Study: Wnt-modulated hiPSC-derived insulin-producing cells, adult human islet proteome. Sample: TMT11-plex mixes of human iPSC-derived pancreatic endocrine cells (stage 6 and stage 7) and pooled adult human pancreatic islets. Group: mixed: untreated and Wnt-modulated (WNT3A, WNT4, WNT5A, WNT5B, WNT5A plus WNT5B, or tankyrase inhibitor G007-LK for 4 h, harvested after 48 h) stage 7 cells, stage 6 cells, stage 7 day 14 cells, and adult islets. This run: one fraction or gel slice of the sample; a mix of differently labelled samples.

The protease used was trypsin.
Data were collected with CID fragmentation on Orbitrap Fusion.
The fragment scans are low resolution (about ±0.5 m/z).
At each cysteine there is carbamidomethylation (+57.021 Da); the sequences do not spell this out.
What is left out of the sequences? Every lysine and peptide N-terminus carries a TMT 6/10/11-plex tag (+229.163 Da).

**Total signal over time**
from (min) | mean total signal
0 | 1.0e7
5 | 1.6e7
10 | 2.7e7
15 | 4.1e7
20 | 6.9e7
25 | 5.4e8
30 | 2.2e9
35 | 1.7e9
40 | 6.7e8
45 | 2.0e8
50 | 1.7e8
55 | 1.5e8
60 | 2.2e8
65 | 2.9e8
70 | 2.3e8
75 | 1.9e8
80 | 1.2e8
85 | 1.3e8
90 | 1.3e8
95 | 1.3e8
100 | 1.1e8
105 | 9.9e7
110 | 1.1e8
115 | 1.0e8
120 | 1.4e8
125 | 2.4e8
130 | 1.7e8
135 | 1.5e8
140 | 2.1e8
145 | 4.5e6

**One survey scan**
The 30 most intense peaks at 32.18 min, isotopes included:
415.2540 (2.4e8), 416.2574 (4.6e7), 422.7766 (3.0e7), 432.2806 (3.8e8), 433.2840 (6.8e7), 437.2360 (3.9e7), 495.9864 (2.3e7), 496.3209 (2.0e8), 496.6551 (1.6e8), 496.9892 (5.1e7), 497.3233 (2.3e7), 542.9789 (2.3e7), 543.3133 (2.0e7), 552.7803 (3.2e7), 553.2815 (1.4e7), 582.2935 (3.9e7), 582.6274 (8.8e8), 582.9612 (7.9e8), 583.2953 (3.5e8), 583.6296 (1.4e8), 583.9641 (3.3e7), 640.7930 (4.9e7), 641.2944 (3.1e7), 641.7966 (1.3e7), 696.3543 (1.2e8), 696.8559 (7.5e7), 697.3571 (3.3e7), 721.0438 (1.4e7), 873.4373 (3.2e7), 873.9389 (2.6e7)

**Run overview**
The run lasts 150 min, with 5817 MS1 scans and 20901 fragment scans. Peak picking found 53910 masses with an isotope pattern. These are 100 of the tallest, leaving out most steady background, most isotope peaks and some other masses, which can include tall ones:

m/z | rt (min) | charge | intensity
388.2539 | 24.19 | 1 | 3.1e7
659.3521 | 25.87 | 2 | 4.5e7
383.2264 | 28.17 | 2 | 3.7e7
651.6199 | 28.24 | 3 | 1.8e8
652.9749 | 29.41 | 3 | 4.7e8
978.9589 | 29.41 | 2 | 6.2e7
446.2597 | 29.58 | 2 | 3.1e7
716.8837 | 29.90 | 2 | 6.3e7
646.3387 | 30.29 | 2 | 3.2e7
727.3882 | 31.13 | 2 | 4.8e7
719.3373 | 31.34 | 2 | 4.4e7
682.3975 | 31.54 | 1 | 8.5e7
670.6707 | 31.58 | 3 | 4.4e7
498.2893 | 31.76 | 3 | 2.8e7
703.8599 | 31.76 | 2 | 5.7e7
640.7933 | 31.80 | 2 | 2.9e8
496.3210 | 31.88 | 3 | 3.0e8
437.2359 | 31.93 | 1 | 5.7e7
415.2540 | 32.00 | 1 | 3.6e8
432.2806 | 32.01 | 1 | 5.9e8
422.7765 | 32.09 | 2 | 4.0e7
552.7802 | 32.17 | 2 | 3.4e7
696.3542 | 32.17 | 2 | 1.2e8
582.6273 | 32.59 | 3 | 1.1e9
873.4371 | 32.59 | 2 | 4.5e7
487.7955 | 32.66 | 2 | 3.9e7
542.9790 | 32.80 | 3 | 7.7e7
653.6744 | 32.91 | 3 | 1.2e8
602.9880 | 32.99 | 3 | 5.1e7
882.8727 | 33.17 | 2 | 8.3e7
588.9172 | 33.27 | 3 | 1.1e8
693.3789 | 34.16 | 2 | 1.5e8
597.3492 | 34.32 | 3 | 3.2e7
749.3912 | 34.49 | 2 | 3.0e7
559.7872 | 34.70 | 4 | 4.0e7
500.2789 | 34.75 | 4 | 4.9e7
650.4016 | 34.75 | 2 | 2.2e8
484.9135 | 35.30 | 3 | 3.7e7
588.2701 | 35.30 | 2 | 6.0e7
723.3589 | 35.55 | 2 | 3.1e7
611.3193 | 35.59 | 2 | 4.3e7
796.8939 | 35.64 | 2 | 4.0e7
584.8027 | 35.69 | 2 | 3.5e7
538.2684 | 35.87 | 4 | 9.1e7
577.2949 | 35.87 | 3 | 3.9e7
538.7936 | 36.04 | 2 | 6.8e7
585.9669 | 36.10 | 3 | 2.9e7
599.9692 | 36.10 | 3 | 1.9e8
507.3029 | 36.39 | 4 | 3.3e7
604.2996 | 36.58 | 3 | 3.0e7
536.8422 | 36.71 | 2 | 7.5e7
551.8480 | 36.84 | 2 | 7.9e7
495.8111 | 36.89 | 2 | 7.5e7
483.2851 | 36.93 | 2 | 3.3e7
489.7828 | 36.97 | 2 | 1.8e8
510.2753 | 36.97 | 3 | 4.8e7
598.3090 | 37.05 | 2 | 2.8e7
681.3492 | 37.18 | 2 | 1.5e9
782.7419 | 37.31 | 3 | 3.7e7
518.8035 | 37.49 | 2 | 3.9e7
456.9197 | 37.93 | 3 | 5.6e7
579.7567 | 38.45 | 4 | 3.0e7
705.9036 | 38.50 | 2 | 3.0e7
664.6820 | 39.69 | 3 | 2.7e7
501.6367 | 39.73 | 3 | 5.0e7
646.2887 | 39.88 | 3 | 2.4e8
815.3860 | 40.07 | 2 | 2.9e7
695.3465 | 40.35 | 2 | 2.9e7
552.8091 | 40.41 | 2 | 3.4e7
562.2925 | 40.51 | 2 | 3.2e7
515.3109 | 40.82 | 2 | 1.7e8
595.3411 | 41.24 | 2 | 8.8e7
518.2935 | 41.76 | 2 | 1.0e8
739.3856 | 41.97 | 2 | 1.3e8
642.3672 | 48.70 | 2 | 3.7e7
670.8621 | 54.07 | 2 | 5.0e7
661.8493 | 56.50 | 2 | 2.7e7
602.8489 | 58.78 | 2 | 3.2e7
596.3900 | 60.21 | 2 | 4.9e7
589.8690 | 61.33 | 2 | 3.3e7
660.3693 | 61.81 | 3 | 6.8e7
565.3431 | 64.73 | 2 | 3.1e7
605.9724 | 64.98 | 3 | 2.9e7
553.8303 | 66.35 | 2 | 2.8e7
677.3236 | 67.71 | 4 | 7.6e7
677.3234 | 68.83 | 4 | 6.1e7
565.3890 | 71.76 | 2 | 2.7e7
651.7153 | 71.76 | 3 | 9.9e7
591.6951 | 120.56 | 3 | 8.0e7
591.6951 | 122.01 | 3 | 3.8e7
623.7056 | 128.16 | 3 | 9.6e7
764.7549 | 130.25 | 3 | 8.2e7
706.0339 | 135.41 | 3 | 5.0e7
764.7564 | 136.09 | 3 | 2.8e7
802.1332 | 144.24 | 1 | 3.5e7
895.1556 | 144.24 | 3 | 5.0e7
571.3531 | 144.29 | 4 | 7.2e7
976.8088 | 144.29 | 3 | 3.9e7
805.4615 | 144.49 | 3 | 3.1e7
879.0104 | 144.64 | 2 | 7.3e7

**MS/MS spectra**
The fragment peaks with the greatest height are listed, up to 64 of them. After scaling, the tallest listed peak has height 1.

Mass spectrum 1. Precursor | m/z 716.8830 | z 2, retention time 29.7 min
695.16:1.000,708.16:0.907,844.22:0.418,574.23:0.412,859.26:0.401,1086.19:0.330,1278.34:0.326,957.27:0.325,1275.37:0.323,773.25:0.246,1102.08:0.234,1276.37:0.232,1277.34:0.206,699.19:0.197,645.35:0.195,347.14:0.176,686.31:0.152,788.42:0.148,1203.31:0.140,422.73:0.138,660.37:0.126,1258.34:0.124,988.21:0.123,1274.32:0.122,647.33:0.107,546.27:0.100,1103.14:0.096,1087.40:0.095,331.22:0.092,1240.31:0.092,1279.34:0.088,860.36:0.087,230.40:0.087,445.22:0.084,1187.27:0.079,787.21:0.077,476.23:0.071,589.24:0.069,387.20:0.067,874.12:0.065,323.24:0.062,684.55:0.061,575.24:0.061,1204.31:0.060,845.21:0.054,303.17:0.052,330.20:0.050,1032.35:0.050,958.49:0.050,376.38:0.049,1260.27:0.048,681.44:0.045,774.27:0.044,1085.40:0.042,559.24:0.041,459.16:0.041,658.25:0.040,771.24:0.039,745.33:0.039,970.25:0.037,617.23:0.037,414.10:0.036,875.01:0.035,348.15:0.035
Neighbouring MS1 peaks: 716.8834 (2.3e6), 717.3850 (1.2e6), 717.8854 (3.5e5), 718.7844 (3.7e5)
Peak identities: 303.17 a(1), 331.22 b(1), 347.14 y(3), 445.22 b(2), 459.16 y(4)-17, 476.23 y(4), 546.27 a(3), 574.23 b(3), 575.24 b(3) isotope, 589.24 y(5), 617.23 a(4), 645.35 b(4), 660.37 y(6), 708.16 parent-18^2+, 771.24 y(7)-17, 773.25 b(5), 774.27 b(5) isotope, 788.42 y(7), 844.22 b(6), 845.21 b(6) isotope, 859.26 y(8), 860.36 y(8) isotope, 957.27 b(7), 970.25 y(9)-18, 988.21 y(9), 1085.40 y(10)-17, 1086.19 b(8), 1187.27 b(9), 1240.31 b(10)-18, 1258.34 b(10)
Potential peptides:
  TNEAQAIETAR (99%)

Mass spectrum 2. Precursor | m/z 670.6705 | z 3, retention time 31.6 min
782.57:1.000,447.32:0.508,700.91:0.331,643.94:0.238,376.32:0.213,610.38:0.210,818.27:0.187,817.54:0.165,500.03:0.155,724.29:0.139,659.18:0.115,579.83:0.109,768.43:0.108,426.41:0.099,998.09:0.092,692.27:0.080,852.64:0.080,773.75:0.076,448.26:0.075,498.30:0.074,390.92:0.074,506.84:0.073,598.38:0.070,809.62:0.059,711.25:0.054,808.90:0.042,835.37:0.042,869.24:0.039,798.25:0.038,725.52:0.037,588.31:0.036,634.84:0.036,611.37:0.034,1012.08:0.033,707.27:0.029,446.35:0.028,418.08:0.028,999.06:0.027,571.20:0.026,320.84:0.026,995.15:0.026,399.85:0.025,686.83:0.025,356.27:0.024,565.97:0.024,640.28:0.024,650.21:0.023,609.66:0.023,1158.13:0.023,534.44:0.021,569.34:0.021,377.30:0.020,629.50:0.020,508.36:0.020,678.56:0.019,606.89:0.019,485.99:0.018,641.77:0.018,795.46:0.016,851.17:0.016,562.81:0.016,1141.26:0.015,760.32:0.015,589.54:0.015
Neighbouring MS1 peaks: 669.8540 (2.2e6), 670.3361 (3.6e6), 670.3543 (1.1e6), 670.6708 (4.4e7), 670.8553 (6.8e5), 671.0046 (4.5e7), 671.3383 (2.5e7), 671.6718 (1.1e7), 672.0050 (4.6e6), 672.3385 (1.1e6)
Peak identities: 376.32 y(1), 377.30 y(1) isotope, 426.41 b(7)-18^2+, 447.32 y(2), 448.26 y(2) isotope, 498.30 b(2), 500.03 b(8)^2+, 569.34 b(3), 579.83 b(9)^2+, 610.38 y(3), 611.37 y(3) isotope, 640.28 b(4), 643.94 b(10)^2+, 692.27 b(11)-17^2+ or b(11)-18^2+, 700.91 b(11)^2+, 711.25 b(5), 724.29 y(4), 782.57 b(12)^2+, 818.27 b(13)^2+, 852.64 y(5)
Potential peptides:
  HMAAASAECQNYAK (99%)

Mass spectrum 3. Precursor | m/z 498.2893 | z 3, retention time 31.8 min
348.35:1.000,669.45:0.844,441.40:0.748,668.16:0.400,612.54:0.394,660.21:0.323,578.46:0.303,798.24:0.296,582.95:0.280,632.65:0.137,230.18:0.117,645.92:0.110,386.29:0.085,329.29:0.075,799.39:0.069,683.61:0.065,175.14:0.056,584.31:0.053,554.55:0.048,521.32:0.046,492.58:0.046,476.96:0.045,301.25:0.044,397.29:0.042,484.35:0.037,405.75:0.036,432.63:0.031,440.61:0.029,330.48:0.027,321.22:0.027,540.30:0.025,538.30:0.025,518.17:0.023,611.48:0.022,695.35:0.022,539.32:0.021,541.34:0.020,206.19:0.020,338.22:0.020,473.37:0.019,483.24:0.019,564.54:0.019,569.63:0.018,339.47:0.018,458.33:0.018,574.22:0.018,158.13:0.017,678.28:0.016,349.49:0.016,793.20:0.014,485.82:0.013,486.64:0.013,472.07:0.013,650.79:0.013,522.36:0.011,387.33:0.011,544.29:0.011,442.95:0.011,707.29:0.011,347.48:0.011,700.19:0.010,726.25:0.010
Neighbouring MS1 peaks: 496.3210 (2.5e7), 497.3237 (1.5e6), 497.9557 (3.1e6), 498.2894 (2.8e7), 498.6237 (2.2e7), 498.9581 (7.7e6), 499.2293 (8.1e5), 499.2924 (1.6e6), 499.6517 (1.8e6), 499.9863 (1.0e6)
Peak identities: 175.14 y(1), 301.25 a(1), 321.22 y(2)-17, 329.29 b(1), 348.35 y(3)^2+, 386.29 b(2), 387.33 b(2) isotope, 405.75 y(4)^2+, 441.40 y(5)^2+, 554.55 y(7)^2+, 578.46 b(7)^2+, 582.95 y(8)^2+, 612.54 b(4), 660.21 b(8)^2+, 683.61 b(5), 695.35 y(3), 798.24 b(6), 799.39 b(6) isotope
Potential peptides:
  VGPEADKYR (99%)

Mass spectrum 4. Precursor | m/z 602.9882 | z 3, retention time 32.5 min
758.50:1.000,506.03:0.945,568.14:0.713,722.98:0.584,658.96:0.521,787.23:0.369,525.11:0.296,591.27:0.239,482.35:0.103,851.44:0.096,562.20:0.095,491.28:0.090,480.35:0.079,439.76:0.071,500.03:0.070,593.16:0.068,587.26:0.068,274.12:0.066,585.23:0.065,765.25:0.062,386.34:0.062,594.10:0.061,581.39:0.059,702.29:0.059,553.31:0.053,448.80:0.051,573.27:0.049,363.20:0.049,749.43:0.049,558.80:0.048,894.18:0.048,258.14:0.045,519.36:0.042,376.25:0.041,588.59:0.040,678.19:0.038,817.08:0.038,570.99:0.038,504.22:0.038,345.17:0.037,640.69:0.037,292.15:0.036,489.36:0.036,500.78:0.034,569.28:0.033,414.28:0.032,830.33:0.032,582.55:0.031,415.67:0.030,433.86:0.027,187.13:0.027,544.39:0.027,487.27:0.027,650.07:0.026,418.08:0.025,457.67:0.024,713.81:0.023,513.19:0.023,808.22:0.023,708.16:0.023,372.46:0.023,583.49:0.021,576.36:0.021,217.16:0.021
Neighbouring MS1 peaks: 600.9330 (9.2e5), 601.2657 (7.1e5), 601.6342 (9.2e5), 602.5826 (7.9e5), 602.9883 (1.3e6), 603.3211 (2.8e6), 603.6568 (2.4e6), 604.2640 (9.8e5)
Peak identities: 274.12 y(3)-18, 292.15 y(3), 345.17 y(4)-18, 363.20 y(4), 491.28 y(5), 553.31 y(8)^2+, 573.27 b(3), 658.96 b(7)^2+, 702.29 b(4), 722.98 b(8)^2+, 758.50 b(9)^2+, 787.23 b(10)^2+, 851.44 b(11)^2+
Potential peptides:
  ETIEQEKQAGES (99%)

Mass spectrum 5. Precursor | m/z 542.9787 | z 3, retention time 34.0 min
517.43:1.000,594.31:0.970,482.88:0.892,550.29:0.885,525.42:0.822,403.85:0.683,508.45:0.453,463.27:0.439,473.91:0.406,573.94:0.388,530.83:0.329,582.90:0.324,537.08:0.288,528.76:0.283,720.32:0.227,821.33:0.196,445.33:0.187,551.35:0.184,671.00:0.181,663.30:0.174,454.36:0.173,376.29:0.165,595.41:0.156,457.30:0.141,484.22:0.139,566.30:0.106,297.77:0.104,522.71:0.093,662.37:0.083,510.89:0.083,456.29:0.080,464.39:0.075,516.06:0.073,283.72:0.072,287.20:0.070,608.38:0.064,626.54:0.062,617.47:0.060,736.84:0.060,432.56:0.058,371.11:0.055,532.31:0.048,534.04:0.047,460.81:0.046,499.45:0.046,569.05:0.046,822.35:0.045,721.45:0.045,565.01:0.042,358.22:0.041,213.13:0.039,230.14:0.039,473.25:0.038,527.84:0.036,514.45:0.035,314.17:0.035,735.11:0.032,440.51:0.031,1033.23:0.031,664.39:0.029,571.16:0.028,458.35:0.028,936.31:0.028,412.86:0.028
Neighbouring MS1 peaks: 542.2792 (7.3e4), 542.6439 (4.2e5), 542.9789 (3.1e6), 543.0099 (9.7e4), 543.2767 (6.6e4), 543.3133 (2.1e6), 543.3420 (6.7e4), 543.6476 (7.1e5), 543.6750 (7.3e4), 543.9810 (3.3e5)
Peak identities: 297.77 b(3)^2+, 376.29 y(1), 403.85 b(5)^2+, 445.33 b(6)-18^2+ or y(2)-18, 454.36 b(6)^2+, 457.30 b(2), 458.35 b(2) isotope, 463.27 y(2), 464.39 y(2) isotope, 473.91 b(7)-18^2+, 482.88 b(7)^2+, 517.43 y(8)^2+, 532.31 y(3)-18, 537.08 parent-18^3+, 550.29 y(3), 551.35 y(3) isotope, 566.30 a(3), 573.94 b(9)-18^2+, 582.90 b(9)^2+, 594.31 b(3), 595.41 b(3) isotope, 663.30 y(4), 664.39 y(4) isotope, 720.32 y(5), 721.45 y(5) isotope, 821.33 y(6), 822.35 y(6) isotope
Potential peptides:
  QVHPDTGISSK (99%)

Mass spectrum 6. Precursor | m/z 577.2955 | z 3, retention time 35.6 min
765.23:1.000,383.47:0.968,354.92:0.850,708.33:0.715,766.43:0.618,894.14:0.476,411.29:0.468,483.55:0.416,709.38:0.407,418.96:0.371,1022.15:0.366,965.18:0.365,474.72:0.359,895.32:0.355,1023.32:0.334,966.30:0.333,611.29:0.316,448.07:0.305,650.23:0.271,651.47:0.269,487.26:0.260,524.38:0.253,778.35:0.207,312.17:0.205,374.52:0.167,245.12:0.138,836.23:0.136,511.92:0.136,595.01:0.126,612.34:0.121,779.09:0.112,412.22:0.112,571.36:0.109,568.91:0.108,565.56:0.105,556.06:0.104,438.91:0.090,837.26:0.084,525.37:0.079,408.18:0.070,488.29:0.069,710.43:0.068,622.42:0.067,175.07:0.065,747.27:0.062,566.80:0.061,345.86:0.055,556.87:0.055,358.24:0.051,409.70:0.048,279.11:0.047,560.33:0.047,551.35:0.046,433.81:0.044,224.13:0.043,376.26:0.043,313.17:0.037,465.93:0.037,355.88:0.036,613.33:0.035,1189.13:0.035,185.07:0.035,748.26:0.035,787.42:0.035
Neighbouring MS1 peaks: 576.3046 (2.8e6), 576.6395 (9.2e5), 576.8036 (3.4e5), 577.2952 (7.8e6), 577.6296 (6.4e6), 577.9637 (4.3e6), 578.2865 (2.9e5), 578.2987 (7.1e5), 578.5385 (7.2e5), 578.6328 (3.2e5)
Peak identities: 175.07 y(1), 312.17 y(2), 354.92 y(6)^2+, 358.24 b(1), 383.47 y(7)^2+, 411.29 y(3), 412.22 y(3) isotope, 418.96 y(8)^2+, 483.55 y(9)^2+ or b(6)^2+, 487.26 b(2), 488.29 b(2) isotope, 511.92 b(7)^2+, 524.38 y(4), 525.37 y(4) isotope, 551.35 b(8)-18^2+, 560.33 b(8)^2+, 571.36 parent-18^3+, 595.01 b(9)-18^2+, 611.29 y(5), 612.34 y(5) isotope, 650.23 b(3), 708.33 y(6), 709.38 y(6) isotope, 765.23 b(4) or y(7), 778.35 b(12)^2+, 836.23 y(8), 837.26 y(8) isotope, 894.14 b(5), 965.18 b(6) or y(9)
Potential peptides:
  QEYDEAGPSIVHR (99%)

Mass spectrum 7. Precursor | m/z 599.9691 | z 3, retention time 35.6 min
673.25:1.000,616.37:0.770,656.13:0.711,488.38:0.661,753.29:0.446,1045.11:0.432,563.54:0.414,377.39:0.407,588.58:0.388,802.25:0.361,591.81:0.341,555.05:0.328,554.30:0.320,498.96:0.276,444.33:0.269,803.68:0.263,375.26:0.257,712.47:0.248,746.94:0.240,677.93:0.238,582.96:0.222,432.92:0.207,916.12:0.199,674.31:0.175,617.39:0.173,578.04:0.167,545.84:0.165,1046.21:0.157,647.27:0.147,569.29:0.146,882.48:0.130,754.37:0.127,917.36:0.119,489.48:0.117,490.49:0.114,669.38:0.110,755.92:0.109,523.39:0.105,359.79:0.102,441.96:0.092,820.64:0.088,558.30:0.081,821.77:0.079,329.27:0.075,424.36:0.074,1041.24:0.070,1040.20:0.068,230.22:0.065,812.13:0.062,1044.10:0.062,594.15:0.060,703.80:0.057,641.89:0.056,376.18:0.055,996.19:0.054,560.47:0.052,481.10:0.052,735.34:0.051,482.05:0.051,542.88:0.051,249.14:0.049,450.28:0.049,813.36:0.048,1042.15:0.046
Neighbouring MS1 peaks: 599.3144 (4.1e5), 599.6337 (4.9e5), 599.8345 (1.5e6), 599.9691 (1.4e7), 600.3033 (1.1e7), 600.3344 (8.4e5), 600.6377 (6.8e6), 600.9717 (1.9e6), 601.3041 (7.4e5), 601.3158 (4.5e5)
Peak identities: 329.27 b(1), 375.26 y(3), 376.18 y(3) isotope, 377.39 y(6)^2+, 441.96 y(7)^2+, 444.33 b(2), 488.38 y(4), 489.48 y(4) isotope, 498.96 y(8)^2+, 523.39 b(7)^2+, 558.30 b(3), 563.54 y(9)^2+, 582.96 b(8)-18^2+, 591.81 b(8)^2+, 594.15 parent-18^3+, 616.37 y(5), 617.39 y(5) isotope, 656.13 b(9)^2+ or b(4)-17, 673.25 b(4), 674.31 b(4) isotope, 677.93 y(11)^2+, 712.47 b(10)^2+, 746.94 b(11)-18^2+, 753.29 y(6), 754.37 y(6) isotope, 755.92 b(11)^2+, 802.25 b(5), 882.48 y(7)
Potential peptides:
  VDNDENEHQLSLR (99%)

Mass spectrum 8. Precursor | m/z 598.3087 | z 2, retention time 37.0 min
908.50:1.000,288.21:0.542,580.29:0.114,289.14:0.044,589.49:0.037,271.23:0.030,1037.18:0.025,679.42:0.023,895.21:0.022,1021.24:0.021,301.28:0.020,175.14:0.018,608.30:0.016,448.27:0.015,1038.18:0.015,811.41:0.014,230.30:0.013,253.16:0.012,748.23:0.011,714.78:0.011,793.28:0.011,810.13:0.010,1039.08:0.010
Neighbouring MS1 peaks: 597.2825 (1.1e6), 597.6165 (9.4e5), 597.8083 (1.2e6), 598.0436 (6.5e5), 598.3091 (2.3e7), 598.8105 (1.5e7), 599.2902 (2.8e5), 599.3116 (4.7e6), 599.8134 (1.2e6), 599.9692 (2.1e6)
Peak identities: 175.14 y(1), 271.23 y(2)-17, 288.21 y(2), 301.28 b(1), 580.29 a(3), 589.49 parent-18^2+, 679.42 b(4), 895.21 y(8), 908.50 b(7)
Potential peptides:
  AFCAGGDIR (99%)

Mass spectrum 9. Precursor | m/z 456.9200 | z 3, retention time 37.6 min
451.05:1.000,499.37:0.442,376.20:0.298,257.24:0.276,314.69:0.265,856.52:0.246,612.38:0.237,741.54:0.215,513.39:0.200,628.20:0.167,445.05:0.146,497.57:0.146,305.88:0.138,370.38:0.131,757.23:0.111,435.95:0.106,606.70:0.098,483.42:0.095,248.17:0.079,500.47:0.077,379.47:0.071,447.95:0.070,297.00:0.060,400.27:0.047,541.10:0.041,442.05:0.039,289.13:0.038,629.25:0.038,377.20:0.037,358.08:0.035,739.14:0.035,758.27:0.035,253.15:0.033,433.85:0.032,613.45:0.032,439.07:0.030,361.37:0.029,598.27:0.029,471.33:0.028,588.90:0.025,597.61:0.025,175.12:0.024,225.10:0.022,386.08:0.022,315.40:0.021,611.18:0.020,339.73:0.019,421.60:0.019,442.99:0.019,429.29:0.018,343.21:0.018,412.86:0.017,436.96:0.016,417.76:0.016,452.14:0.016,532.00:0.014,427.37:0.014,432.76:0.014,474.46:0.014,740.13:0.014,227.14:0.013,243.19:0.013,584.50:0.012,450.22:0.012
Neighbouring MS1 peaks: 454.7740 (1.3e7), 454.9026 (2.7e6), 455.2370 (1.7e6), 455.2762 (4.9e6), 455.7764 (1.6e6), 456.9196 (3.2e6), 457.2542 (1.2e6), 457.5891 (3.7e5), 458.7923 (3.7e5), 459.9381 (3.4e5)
Peak identities: 175.12 y(1), 257.24 y(4)^2+, 289.13 y(2), 305.88 y(5)-18^2+, 314.69 y(5)^2+, 370.38 y(6)-18^2+, 376.20 y(3), 377.20 y(3) isotope, 379.47 y(6)^2+, 400.27 b(2), 435.95 y(7)^2+, 451.05 parent-18^3+, 471.33 a(3), 497.57 b(7)^2+, 499.37 b(3), 500.47 b(3) isotope, 513.39 y(4), 541.10 b(8)^2+, 612.38 b(4), 613.45 b(4) isotope, 628.20 y(5), 629.25 y(5) isotope, 741.54 b(5), 757.23 y(6), 758.27 y(6) isotope, 856.52 b(6)
Potential peptides:
  LGVIEDHSNR (99%)

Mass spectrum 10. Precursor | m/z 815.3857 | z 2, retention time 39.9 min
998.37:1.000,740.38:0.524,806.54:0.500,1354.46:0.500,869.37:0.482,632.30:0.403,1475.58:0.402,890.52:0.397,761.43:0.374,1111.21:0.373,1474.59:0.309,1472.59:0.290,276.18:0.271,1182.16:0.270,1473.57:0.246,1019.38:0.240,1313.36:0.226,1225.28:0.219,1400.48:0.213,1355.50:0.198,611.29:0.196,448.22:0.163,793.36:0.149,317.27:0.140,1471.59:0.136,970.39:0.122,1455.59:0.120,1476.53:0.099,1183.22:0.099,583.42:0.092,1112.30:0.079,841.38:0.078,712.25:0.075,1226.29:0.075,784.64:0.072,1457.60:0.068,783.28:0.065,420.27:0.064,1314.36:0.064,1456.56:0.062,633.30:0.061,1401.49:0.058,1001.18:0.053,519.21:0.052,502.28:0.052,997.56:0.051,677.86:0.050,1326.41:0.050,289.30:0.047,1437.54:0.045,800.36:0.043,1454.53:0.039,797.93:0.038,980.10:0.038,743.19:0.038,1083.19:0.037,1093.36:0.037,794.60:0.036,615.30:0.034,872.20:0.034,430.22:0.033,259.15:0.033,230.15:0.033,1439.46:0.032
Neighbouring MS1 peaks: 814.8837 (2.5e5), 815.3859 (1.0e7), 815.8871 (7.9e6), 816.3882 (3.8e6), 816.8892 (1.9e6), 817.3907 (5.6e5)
Peak identities: 259.15 y(2)-17, 276.18 y(2), 289.30 a(1), 317.27 b(1), 420.27 a(2), 430.22 b(2)-18, 448.22 b(2), 502.28 y(4)-17, 519.21 y(4), 583.42 a(3), 611.29 b(3), 615.30 y(5)-17, 632.30 y(5), 633.30 y(5) isotope, 712.25 a(4), 740.38 b(4), 743.19 y(6)-18, 761.43 y(6), 806.54 parent-18^2+, 841.38 a(5), 869.37 b(5), 890.52 y(7), 970.39 a(6), 998.37 b(6), 1019.38 y(8), 1093.36 b(7)-18, 1111.21 b(7), 1112.30 b(7) isotope, 1225.28 b(8), 1226.29 b(8) isotope, 1313.36 y(10), 1314.36 y(10) isotope, 1354.46 b(9), 1355.50 b(9) isotope, 1437.54 b(10)-18, 1455.59 b(10), 1456.56 b(10) isotope
Potential peptides:
  SMYEEEINETR (99%)

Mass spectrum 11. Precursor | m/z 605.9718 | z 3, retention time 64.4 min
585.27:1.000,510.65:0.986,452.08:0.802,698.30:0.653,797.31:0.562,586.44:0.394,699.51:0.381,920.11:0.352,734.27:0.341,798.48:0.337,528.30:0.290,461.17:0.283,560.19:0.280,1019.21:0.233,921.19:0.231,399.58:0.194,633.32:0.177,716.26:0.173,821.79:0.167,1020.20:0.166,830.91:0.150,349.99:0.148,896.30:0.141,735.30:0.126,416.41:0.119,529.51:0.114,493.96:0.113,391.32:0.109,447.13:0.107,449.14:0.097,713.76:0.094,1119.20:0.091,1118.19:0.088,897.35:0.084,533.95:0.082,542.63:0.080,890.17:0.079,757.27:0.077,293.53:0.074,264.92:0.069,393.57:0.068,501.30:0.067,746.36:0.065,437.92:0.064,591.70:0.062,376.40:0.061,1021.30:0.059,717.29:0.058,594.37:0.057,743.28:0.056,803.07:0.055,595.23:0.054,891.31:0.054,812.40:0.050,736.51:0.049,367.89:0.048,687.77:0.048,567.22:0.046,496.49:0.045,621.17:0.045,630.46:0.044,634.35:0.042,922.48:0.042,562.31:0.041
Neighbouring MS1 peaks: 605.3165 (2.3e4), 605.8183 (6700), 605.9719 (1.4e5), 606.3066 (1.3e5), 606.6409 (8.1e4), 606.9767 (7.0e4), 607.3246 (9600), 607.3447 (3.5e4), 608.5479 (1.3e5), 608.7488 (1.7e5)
Peak identities: 391.32 y(3), 399.58 y(7)^2+, 449.14 y(8)^2+, 501.30 b(7)-18^2+, 510.65 b(7)^2+, 528.30 y(4), 560.19 b(8)^2+, 562.31 b(3), 567.22 y(5)-18, 585.27 y(5), 586.44 y(5) isotope, 633.32 b(4), 634.35 b(4) isotope, 698.30 y(6), 713.76 b(11)^2+, 716.26 b(5)-18, 717.29 b(5)-18 isotope, 734.27 b(5), 735.30 b(5) isotope, 797.31 y(7), 798.48 y(7) isotope, 812.40 b(13)-18^2+, 821.79 b(13)^2+, 896.30 y(8), 897.35 y(8) isotope
Potential peptides:
  DCGATWVVLGHSER (99%)

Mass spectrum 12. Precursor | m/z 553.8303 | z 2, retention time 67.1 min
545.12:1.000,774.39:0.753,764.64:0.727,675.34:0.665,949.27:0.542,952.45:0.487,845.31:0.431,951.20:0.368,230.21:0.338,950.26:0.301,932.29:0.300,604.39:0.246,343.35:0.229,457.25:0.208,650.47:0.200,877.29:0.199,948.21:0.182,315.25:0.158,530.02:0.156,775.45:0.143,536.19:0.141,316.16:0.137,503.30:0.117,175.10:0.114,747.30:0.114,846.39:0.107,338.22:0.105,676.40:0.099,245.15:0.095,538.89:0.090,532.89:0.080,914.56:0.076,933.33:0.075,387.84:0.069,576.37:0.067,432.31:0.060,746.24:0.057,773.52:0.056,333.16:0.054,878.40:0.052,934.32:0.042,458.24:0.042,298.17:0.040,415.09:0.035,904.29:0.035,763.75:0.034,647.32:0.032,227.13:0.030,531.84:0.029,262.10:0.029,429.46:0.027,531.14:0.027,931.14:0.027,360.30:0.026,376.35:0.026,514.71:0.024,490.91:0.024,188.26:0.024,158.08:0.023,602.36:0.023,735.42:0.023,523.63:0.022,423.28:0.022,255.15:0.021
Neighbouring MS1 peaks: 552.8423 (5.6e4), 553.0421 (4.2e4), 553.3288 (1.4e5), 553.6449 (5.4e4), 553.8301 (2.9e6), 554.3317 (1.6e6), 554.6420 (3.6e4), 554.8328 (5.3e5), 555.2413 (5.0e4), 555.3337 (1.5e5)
Peak identities: 158.08 y(1)-17, 175.10 y(1), 245.15 y(2)-17, 262.10 y(2), 315.25 a(1), 333.16 y(3), 343.35 b(1), 432.31 y(4), 457.25 b(2), 458.24 b(2) isotope, 503.30 y(5), 545.12 parent-18^2+, 576.37 a(3), 604.39 b(3), 650.47 y(6), 675.34 b(4), 676.40 b(4) isotope, 747.30 y(7)-17, 764.64 y(7), 774.39 b(5), 775.45 b(5) isotope, 845.31 b(6), 846.39 b(6) isotope, 914.56 b(7)-18, 932.29 b(7), 933.33 b(7) isotope
Potential peptides:
  LNFAVASR (99%)

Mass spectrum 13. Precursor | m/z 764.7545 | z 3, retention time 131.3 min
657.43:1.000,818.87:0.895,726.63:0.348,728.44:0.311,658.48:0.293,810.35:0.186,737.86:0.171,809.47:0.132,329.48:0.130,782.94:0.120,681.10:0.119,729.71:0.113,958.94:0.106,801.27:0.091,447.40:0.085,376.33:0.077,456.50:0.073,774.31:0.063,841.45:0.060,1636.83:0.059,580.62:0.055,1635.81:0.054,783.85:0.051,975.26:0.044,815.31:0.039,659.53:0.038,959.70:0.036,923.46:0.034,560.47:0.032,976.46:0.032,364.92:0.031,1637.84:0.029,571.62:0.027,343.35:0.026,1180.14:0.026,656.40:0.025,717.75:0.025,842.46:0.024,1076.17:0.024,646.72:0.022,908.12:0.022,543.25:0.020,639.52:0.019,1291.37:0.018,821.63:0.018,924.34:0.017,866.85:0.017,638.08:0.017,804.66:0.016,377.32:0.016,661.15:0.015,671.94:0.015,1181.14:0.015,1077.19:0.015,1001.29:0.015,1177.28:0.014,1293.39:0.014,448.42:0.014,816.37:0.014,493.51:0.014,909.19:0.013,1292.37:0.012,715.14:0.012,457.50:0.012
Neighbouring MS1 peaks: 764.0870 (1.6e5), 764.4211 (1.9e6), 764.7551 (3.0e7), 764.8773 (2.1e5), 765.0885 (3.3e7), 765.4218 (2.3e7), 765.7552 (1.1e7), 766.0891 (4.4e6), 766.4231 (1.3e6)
Peak identities: 329.48 y(4)^2+ or b(4)^2+, 343.35 b(1), 376.33 y(1), 377.32 y(1) isotope, 447.40 y(2), 448.42 y(2) isotope, 456.50 b(2), 457.50 b(2) isotope, 560.47 y(3), 657.43 y(4) or b(4), 726.63 b(11)^2+, 728.44 y(5) or b(5), 782.94 y(12)^2+ or b(12)^2+, 809.47 b(13)-18^2+ or y(13)-18^2+, 810.35 y(13)-17^2+ or b(13)-17^2+, 815.31 b(6), 816.37 b(6) isotope, 818.87 y(13)^2+ or b(13)^2+, 841.45 y(6), 842.46 y(6) isotope, 923.46 b(15)^2+, 958.94 b(16)^2+
Potential peptides:
  IISNASCTTNCLAPLAK (99%)

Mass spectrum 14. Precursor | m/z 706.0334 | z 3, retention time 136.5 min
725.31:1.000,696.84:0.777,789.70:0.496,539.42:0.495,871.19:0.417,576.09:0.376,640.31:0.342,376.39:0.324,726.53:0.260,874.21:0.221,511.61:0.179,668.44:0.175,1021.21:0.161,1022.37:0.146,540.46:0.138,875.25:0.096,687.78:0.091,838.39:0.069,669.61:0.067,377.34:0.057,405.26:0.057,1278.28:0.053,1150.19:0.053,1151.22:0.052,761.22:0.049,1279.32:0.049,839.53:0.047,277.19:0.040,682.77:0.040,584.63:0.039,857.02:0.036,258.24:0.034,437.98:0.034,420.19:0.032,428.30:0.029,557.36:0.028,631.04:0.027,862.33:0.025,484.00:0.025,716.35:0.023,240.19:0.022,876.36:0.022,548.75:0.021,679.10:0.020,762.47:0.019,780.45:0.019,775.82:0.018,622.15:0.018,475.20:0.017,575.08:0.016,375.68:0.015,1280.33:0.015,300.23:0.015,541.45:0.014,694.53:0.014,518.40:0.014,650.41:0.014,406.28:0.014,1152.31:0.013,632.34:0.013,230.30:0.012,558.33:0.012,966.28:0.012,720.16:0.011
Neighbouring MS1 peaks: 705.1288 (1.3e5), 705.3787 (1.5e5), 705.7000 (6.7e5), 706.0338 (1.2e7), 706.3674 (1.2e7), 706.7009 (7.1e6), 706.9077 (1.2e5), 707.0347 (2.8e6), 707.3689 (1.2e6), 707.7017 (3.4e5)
Peak identities: 376.39 y(1), 377.34 y(1) isotope, 484.00 y(6)^2+, 511.61 b(6)^2+, 539.42 y(2), 540.46 y(2) isotope, 576.09 b(7)^2+, 668.44 y(3), 669.61 y(3) isotope, 687.78 b(9)-18^2+ or b(9)-17^2+, 696.84 b(9)^2+, 725.31 y(4), 761.22 b(4), 789.70 b(11)^2+, 838.39 y(5), 839.53 y(5) isotope, 871.19 b(12)^2+, 874.21 b(5), 875.25 b(5) isotope, 1021.21 b(6)
Potential peptides:
  QNCELFEQLGEYK (99%)

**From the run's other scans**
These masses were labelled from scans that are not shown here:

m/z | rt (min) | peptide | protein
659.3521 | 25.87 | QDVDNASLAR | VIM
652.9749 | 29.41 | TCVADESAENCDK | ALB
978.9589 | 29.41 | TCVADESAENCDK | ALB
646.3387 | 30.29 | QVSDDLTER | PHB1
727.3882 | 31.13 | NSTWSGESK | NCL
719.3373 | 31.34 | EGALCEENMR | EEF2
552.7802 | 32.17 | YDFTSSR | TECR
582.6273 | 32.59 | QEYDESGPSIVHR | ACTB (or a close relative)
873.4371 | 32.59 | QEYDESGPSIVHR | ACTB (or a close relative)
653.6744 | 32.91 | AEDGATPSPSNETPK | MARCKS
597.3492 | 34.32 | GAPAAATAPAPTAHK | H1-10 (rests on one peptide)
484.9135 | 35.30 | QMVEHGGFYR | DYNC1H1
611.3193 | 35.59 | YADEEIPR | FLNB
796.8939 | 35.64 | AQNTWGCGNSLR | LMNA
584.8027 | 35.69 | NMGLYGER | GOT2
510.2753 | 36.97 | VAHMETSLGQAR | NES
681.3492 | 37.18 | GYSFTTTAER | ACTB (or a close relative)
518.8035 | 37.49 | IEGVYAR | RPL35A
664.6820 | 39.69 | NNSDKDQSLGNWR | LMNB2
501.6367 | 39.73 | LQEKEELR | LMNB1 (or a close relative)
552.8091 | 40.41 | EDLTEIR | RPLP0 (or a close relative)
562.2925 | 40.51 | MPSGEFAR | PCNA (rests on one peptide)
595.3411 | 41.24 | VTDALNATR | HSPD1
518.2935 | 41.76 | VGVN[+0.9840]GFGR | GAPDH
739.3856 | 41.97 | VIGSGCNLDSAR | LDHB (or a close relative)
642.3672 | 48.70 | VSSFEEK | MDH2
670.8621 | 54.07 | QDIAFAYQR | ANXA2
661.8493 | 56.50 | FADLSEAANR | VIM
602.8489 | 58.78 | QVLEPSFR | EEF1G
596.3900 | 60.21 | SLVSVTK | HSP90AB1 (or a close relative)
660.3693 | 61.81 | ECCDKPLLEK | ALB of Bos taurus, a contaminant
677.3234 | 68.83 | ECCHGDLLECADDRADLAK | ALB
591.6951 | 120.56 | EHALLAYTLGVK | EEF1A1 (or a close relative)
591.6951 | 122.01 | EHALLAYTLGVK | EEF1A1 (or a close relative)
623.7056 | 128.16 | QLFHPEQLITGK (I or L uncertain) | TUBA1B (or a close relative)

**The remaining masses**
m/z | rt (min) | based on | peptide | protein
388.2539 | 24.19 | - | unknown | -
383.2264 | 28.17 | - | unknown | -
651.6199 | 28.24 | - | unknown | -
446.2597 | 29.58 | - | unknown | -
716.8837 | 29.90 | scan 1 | TNEAQAIETAR | UBE2N (or a close relative)
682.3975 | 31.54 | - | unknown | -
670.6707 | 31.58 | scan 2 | HMAAASAECQNYAK | RRBP1
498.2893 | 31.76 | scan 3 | VGPEADKYR | FGG
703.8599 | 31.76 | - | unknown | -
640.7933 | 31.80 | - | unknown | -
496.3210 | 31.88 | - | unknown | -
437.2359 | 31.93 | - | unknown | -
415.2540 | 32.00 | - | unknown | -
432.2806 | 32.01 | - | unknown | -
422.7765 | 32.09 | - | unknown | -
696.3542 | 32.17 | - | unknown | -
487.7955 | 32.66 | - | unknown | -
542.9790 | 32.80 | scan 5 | QVHPDTGISSK | H2BC5 (or a close relative)
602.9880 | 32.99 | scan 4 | ETIEQEKQAGES | TMSB4X
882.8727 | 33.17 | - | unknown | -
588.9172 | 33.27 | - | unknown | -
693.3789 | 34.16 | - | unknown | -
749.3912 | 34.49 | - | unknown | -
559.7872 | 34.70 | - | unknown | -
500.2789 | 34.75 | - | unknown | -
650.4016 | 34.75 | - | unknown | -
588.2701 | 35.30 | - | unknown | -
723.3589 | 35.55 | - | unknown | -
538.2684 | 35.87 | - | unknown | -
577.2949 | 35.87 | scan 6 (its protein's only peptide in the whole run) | QEYDEAGPSIVHR | ACTA1 (or a close relative) (rests on one peptide)
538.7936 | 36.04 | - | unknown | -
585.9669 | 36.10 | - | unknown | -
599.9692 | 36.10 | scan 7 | VDNDENEHQLSLR | NPM1
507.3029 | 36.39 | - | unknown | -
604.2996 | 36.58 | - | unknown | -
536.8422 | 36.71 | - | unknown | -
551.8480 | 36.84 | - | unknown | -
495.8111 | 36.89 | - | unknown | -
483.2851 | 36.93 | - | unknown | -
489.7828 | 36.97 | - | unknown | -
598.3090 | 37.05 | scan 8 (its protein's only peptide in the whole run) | AFCAGGDIR | HIBCH (rests on one peptide)
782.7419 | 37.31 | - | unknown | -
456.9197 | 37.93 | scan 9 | LGVIEDHSNR | HSP90B1 (or a close relative)
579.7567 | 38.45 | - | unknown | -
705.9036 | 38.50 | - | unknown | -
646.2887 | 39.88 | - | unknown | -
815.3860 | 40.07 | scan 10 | SMYEEEINETR | LMNB1
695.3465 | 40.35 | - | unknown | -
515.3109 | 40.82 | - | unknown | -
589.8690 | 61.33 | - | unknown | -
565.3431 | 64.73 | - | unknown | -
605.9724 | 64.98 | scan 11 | DCGATWVVLGHSER | TPI1
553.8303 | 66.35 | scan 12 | LNFAVASR | PDIA3
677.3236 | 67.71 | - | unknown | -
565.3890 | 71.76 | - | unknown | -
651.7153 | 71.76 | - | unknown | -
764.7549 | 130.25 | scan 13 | IISNASCTTNCLAPLAK | GAPDH
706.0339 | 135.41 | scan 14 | QNCELFEQLGEYK | ALB
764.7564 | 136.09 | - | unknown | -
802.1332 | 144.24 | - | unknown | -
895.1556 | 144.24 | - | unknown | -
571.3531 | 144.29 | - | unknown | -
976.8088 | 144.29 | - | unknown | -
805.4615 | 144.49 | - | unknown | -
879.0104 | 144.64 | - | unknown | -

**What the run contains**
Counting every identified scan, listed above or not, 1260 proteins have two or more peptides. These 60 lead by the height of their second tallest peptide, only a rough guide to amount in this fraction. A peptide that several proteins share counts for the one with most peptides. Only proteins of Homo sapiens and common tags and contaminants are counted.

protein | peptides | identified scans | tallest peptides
Glyceraldehyde-3-phosphate dehydrogenase (GAPDH, P04406) | 6 | 26 | 1.0e8 9.8e7 8.2e7
Albumin (ALB, P02769, Bos taurus), a common contaminant | 21 | 49 | 1.2e8 9.3e7 6.8e7
Actin, cytoplasmic 1 (ACTB, P60709) | 13 | 49 | 1.5e9 6.4e7 4.5e7
Albumin (ALB, P02768) | 20 | 38 | 4.7e8 6.1e7 5.0e7
Endoplasmin (HSP90B1, P14625) | 10 | 11 | 2.1e8 5.6e7 5.0e6
Vimentin (VIM, P08670) | 13 | 19 | 5.9e7 4.5e7 2.7e7
Neurofilament light polypeptide (NEFL, P07196) | 6 | 6 | 6.7e7 3.8e7 2.4e6
Lamin-B1 (LMNB1, P20700) | 8 | 12 | 5.0e7 2.9e7 4.3e6
Ribosome-binding protein 1 (RRBP1, Q9P2E9) | 10 | 13 | 4.4e7 2.3e7 7.6e6
Protein disulfide-isomerase A3 (PDIA3, P30101) | 6 | 8 | 2.8e7 2.1e7 8.9e5
Heat shock protein HSP 90-beta (HSP90AB1, P08238) | 15 | 28 | 4.9e7 2.0e7 1.7e7
Nucleolin (NCL, P19338) | 6 | 7 | 4.8e7 2.0e7 8.6e5
Cytoplasmic dynein 1 heavy chain 1 (DYNC1H1, Q14204) | 22 | 29 | 3.7e7 1.9e7 1.1e7
Small ribosomal subunit protein uS17 (RPS11, P62280) | 2 | 3 | 1.7e7 1.6e7
Heat shock protein HSP 90-alpha (HSP90AA1, P07900) | 5 | 8 | 1.5e7 1.4e7 1.5e5
Heterogeneous nuclear ribonucleoproteins A2/B1 (HNRNPA2B1, P22626) | 4 | 15 | 2.1e7 1.3e7 1.4e6
Keratin, type I cytoskeletal 19 (KRT19, P08727) | 14 | 19 | 1.1e7 1.1e7 4.9e6
Myosin-10 (MYH10, P35580) | 15 | 18 | 1.4e7 1.1e7 8.1e6
Elongation factor 1-alpha 1 (EEF1A1, P68104) (or a close relative) | 5 | 13 | 8.0e7 1.1e7 1.0e7
Histone H1.4 (H1-4, P10412) | 6 | 11 | 2.1e7 1.1e7 2.2e6
L-lactate dehydrogenase B chain (LDHB, P07195) | 4 | 8 | 1.3e8 1.1e7 3.9e6
Aspartate aminotransferase, mitochondrial (GOT2, P00505) | 4 | 7 | 3.5e7 1.1e7 4.2e6
Stress-induced-phosphoprotein 1 (STIP1, P31948) | 5 | 6 | 1.4e7 1.1e7 7.0e6
DNA-dependent protein kinase catalytic subunit (PRKDC, P78527) | 17 | 21 | 1.3e7 1.0e7 9.0e6
Keratin, type II cytoskeletal 8 (KRT8, P05787) | 9 | 12 | 2.5e7 1.0e7 7.3e6
14-3-3 protein zeta/delta (YWHAZ, P63104) | 4 | 7 | 1.3e7 1.0e7 8.0e6
Dipeptidyl peptidase 4 (DPP4, P27487) | 5 | 6 | 2.0e7 9.6e6 2.4e6
T-complex protein 1 subunit delta (CCT4, P50991) | 4 | 6 | 1.2e7 9.4e6 3.9e6
Talin-1 (TLN1, Q9Y490) | 6 | 6 | 1.1e7 9.2e6 1.7e6
Dihydropyrimidinase-related protein 1 (CRMP1, Q14194) | 7 | 10 | 1.5e7 8.4e6 8.3e6
Heterogeneous nuclear ribonucleoprotein R (HNRNPR, O43390) | 2 | 4 | 2.4e7 8.3e6
Splicing factor, proline- and glutamine-rich (SFPQ, P23246) | 6 | 9 | 1.4e7 8.1e6 2.3e6
Protein disulfide-isomerase A4 (PDIA4, P13667) | 8 | 10 | 1.6e7 7.2e6 5.0e6
B-cell receptor-associated protein 31 (BCAP31, P51572) | 4 | 5 | 1.3e7 7.1e6 3.0e6
Prohibitin 1 (PHB1, P35232) | 6 | 7 | 3.2e7 6.9e6 5.4e6
Keratin, type I cytoskeletal 18 (KRT18, P05783) | 4 | 5 | 1.0e7 6.6e6 2.6e6
Insulin-like growth factor 2 mRNA-binding protein 1 (IGF2BP1, Q9NZI8) | 6 | 7 | 7.9e6 6.4e6 1.6e6
Dolichyl-diphosphooligosaccharide--protein glycosyltransferase 48 kDa subunit (DDOST, P39656) | 4 | 8 | 7.1e6 6.3e6 5.8e6
Lupus La protein (SSB, P05455) | 4 | 4 | 8.4e6 6.3e6 1.8e5
Elongation factor 2 (EEF2, P13639) | 8 | 19 | 4.4e7 6.1e6 4.9e6
Laminin subunit gamma-1 (LAMC1, P11047) | 9 | 10 | 1.2e7 6.1e6 5.1e6
Annexin A2 (ANXA2, P07355) | 9 | 10 | 5.0e7 5.9e6 2.4e6
Elongation factor 1-gamma (EEF1G, P26641) | 5 | 6 | 3.2e7 5.7e6 4.9e5
Small ribosomal subunit protein uS5 (RPS2, P15880) | 2 | 3 | 6.0e6 5.6e6
Endoplasmic reticulum chaperone BiP (HSPA5, P11021) | 6 | 11 | 7.4e6 5.5e6 6.3e5
Junction plakoglobin (JUP, P14923) | 5 | 8 | 1.1e7 5.5e6 5.1e5
Superoxide dismutase [Mn], mitochondrial (SOD2, P04179) | 2 | 4 | 8.7e6 5.5e6
Tropomyosin beta chain (TPM2, P07951) | 5 | 6 | 6.3e6 5.4e6 1.2e6
Aminopeptidase N (ANPEP, P15144) | 9 | 9 | 5.6e6 5.3e6 3.3e6
Laminin subunit beta-1 (LAMB1, P07942) | 7 | 7 | 1.1e7 5.3e6 3.0e6
Eukaryotic initiation factor 4A-I (EIF4A1, P60842) | 4 | 6 | 6.0e6 5.2e6 1.2e6
Fibronectin (FN1, P02751) | 11 | 12 | 1.5e7 4.9e6 4.4e6
T-complex protein 1 subunit gamma (CCT3, P49368) | 4 | 4 | 2.2e7 4.9e6 1.6e6
Neural cell adhesion molecule 1 (NCAM1, P13591) | 5 | 5 | 1.2e7 4.6e6 6.4e5
Guanine nucleotide-binding protein G(I)/G(S)/G(T) subunit beta-1 (GNB1, P62873) | 5 | 6 | 4.9e6 4.5e6 4.0e6
Clathrin heavy chain 1 (CLTC, Q00610) | 11 | 16 | 1.6e7 4.4e6 4.4e6
CAP-Gly domain-containing linker protein 2 (CLIP2, Q9UDT6) | 4 | 4 | 7.8e6 4.4e6 6.9e5
Protein phosphatase 1G (PPM1G, O15355) | 3 | 3 | 8.3e6 4.3e6 3.9e6
Alpha-actinin-4 (ACTN4, O43707) | 8 | 12 | 4.5e6 4.2e6 2.7e6
Large ribosomal subunit protein uL4 (RPL4, P36578) | 4 | 5 | 5.0e6 4.2e6 6.0e5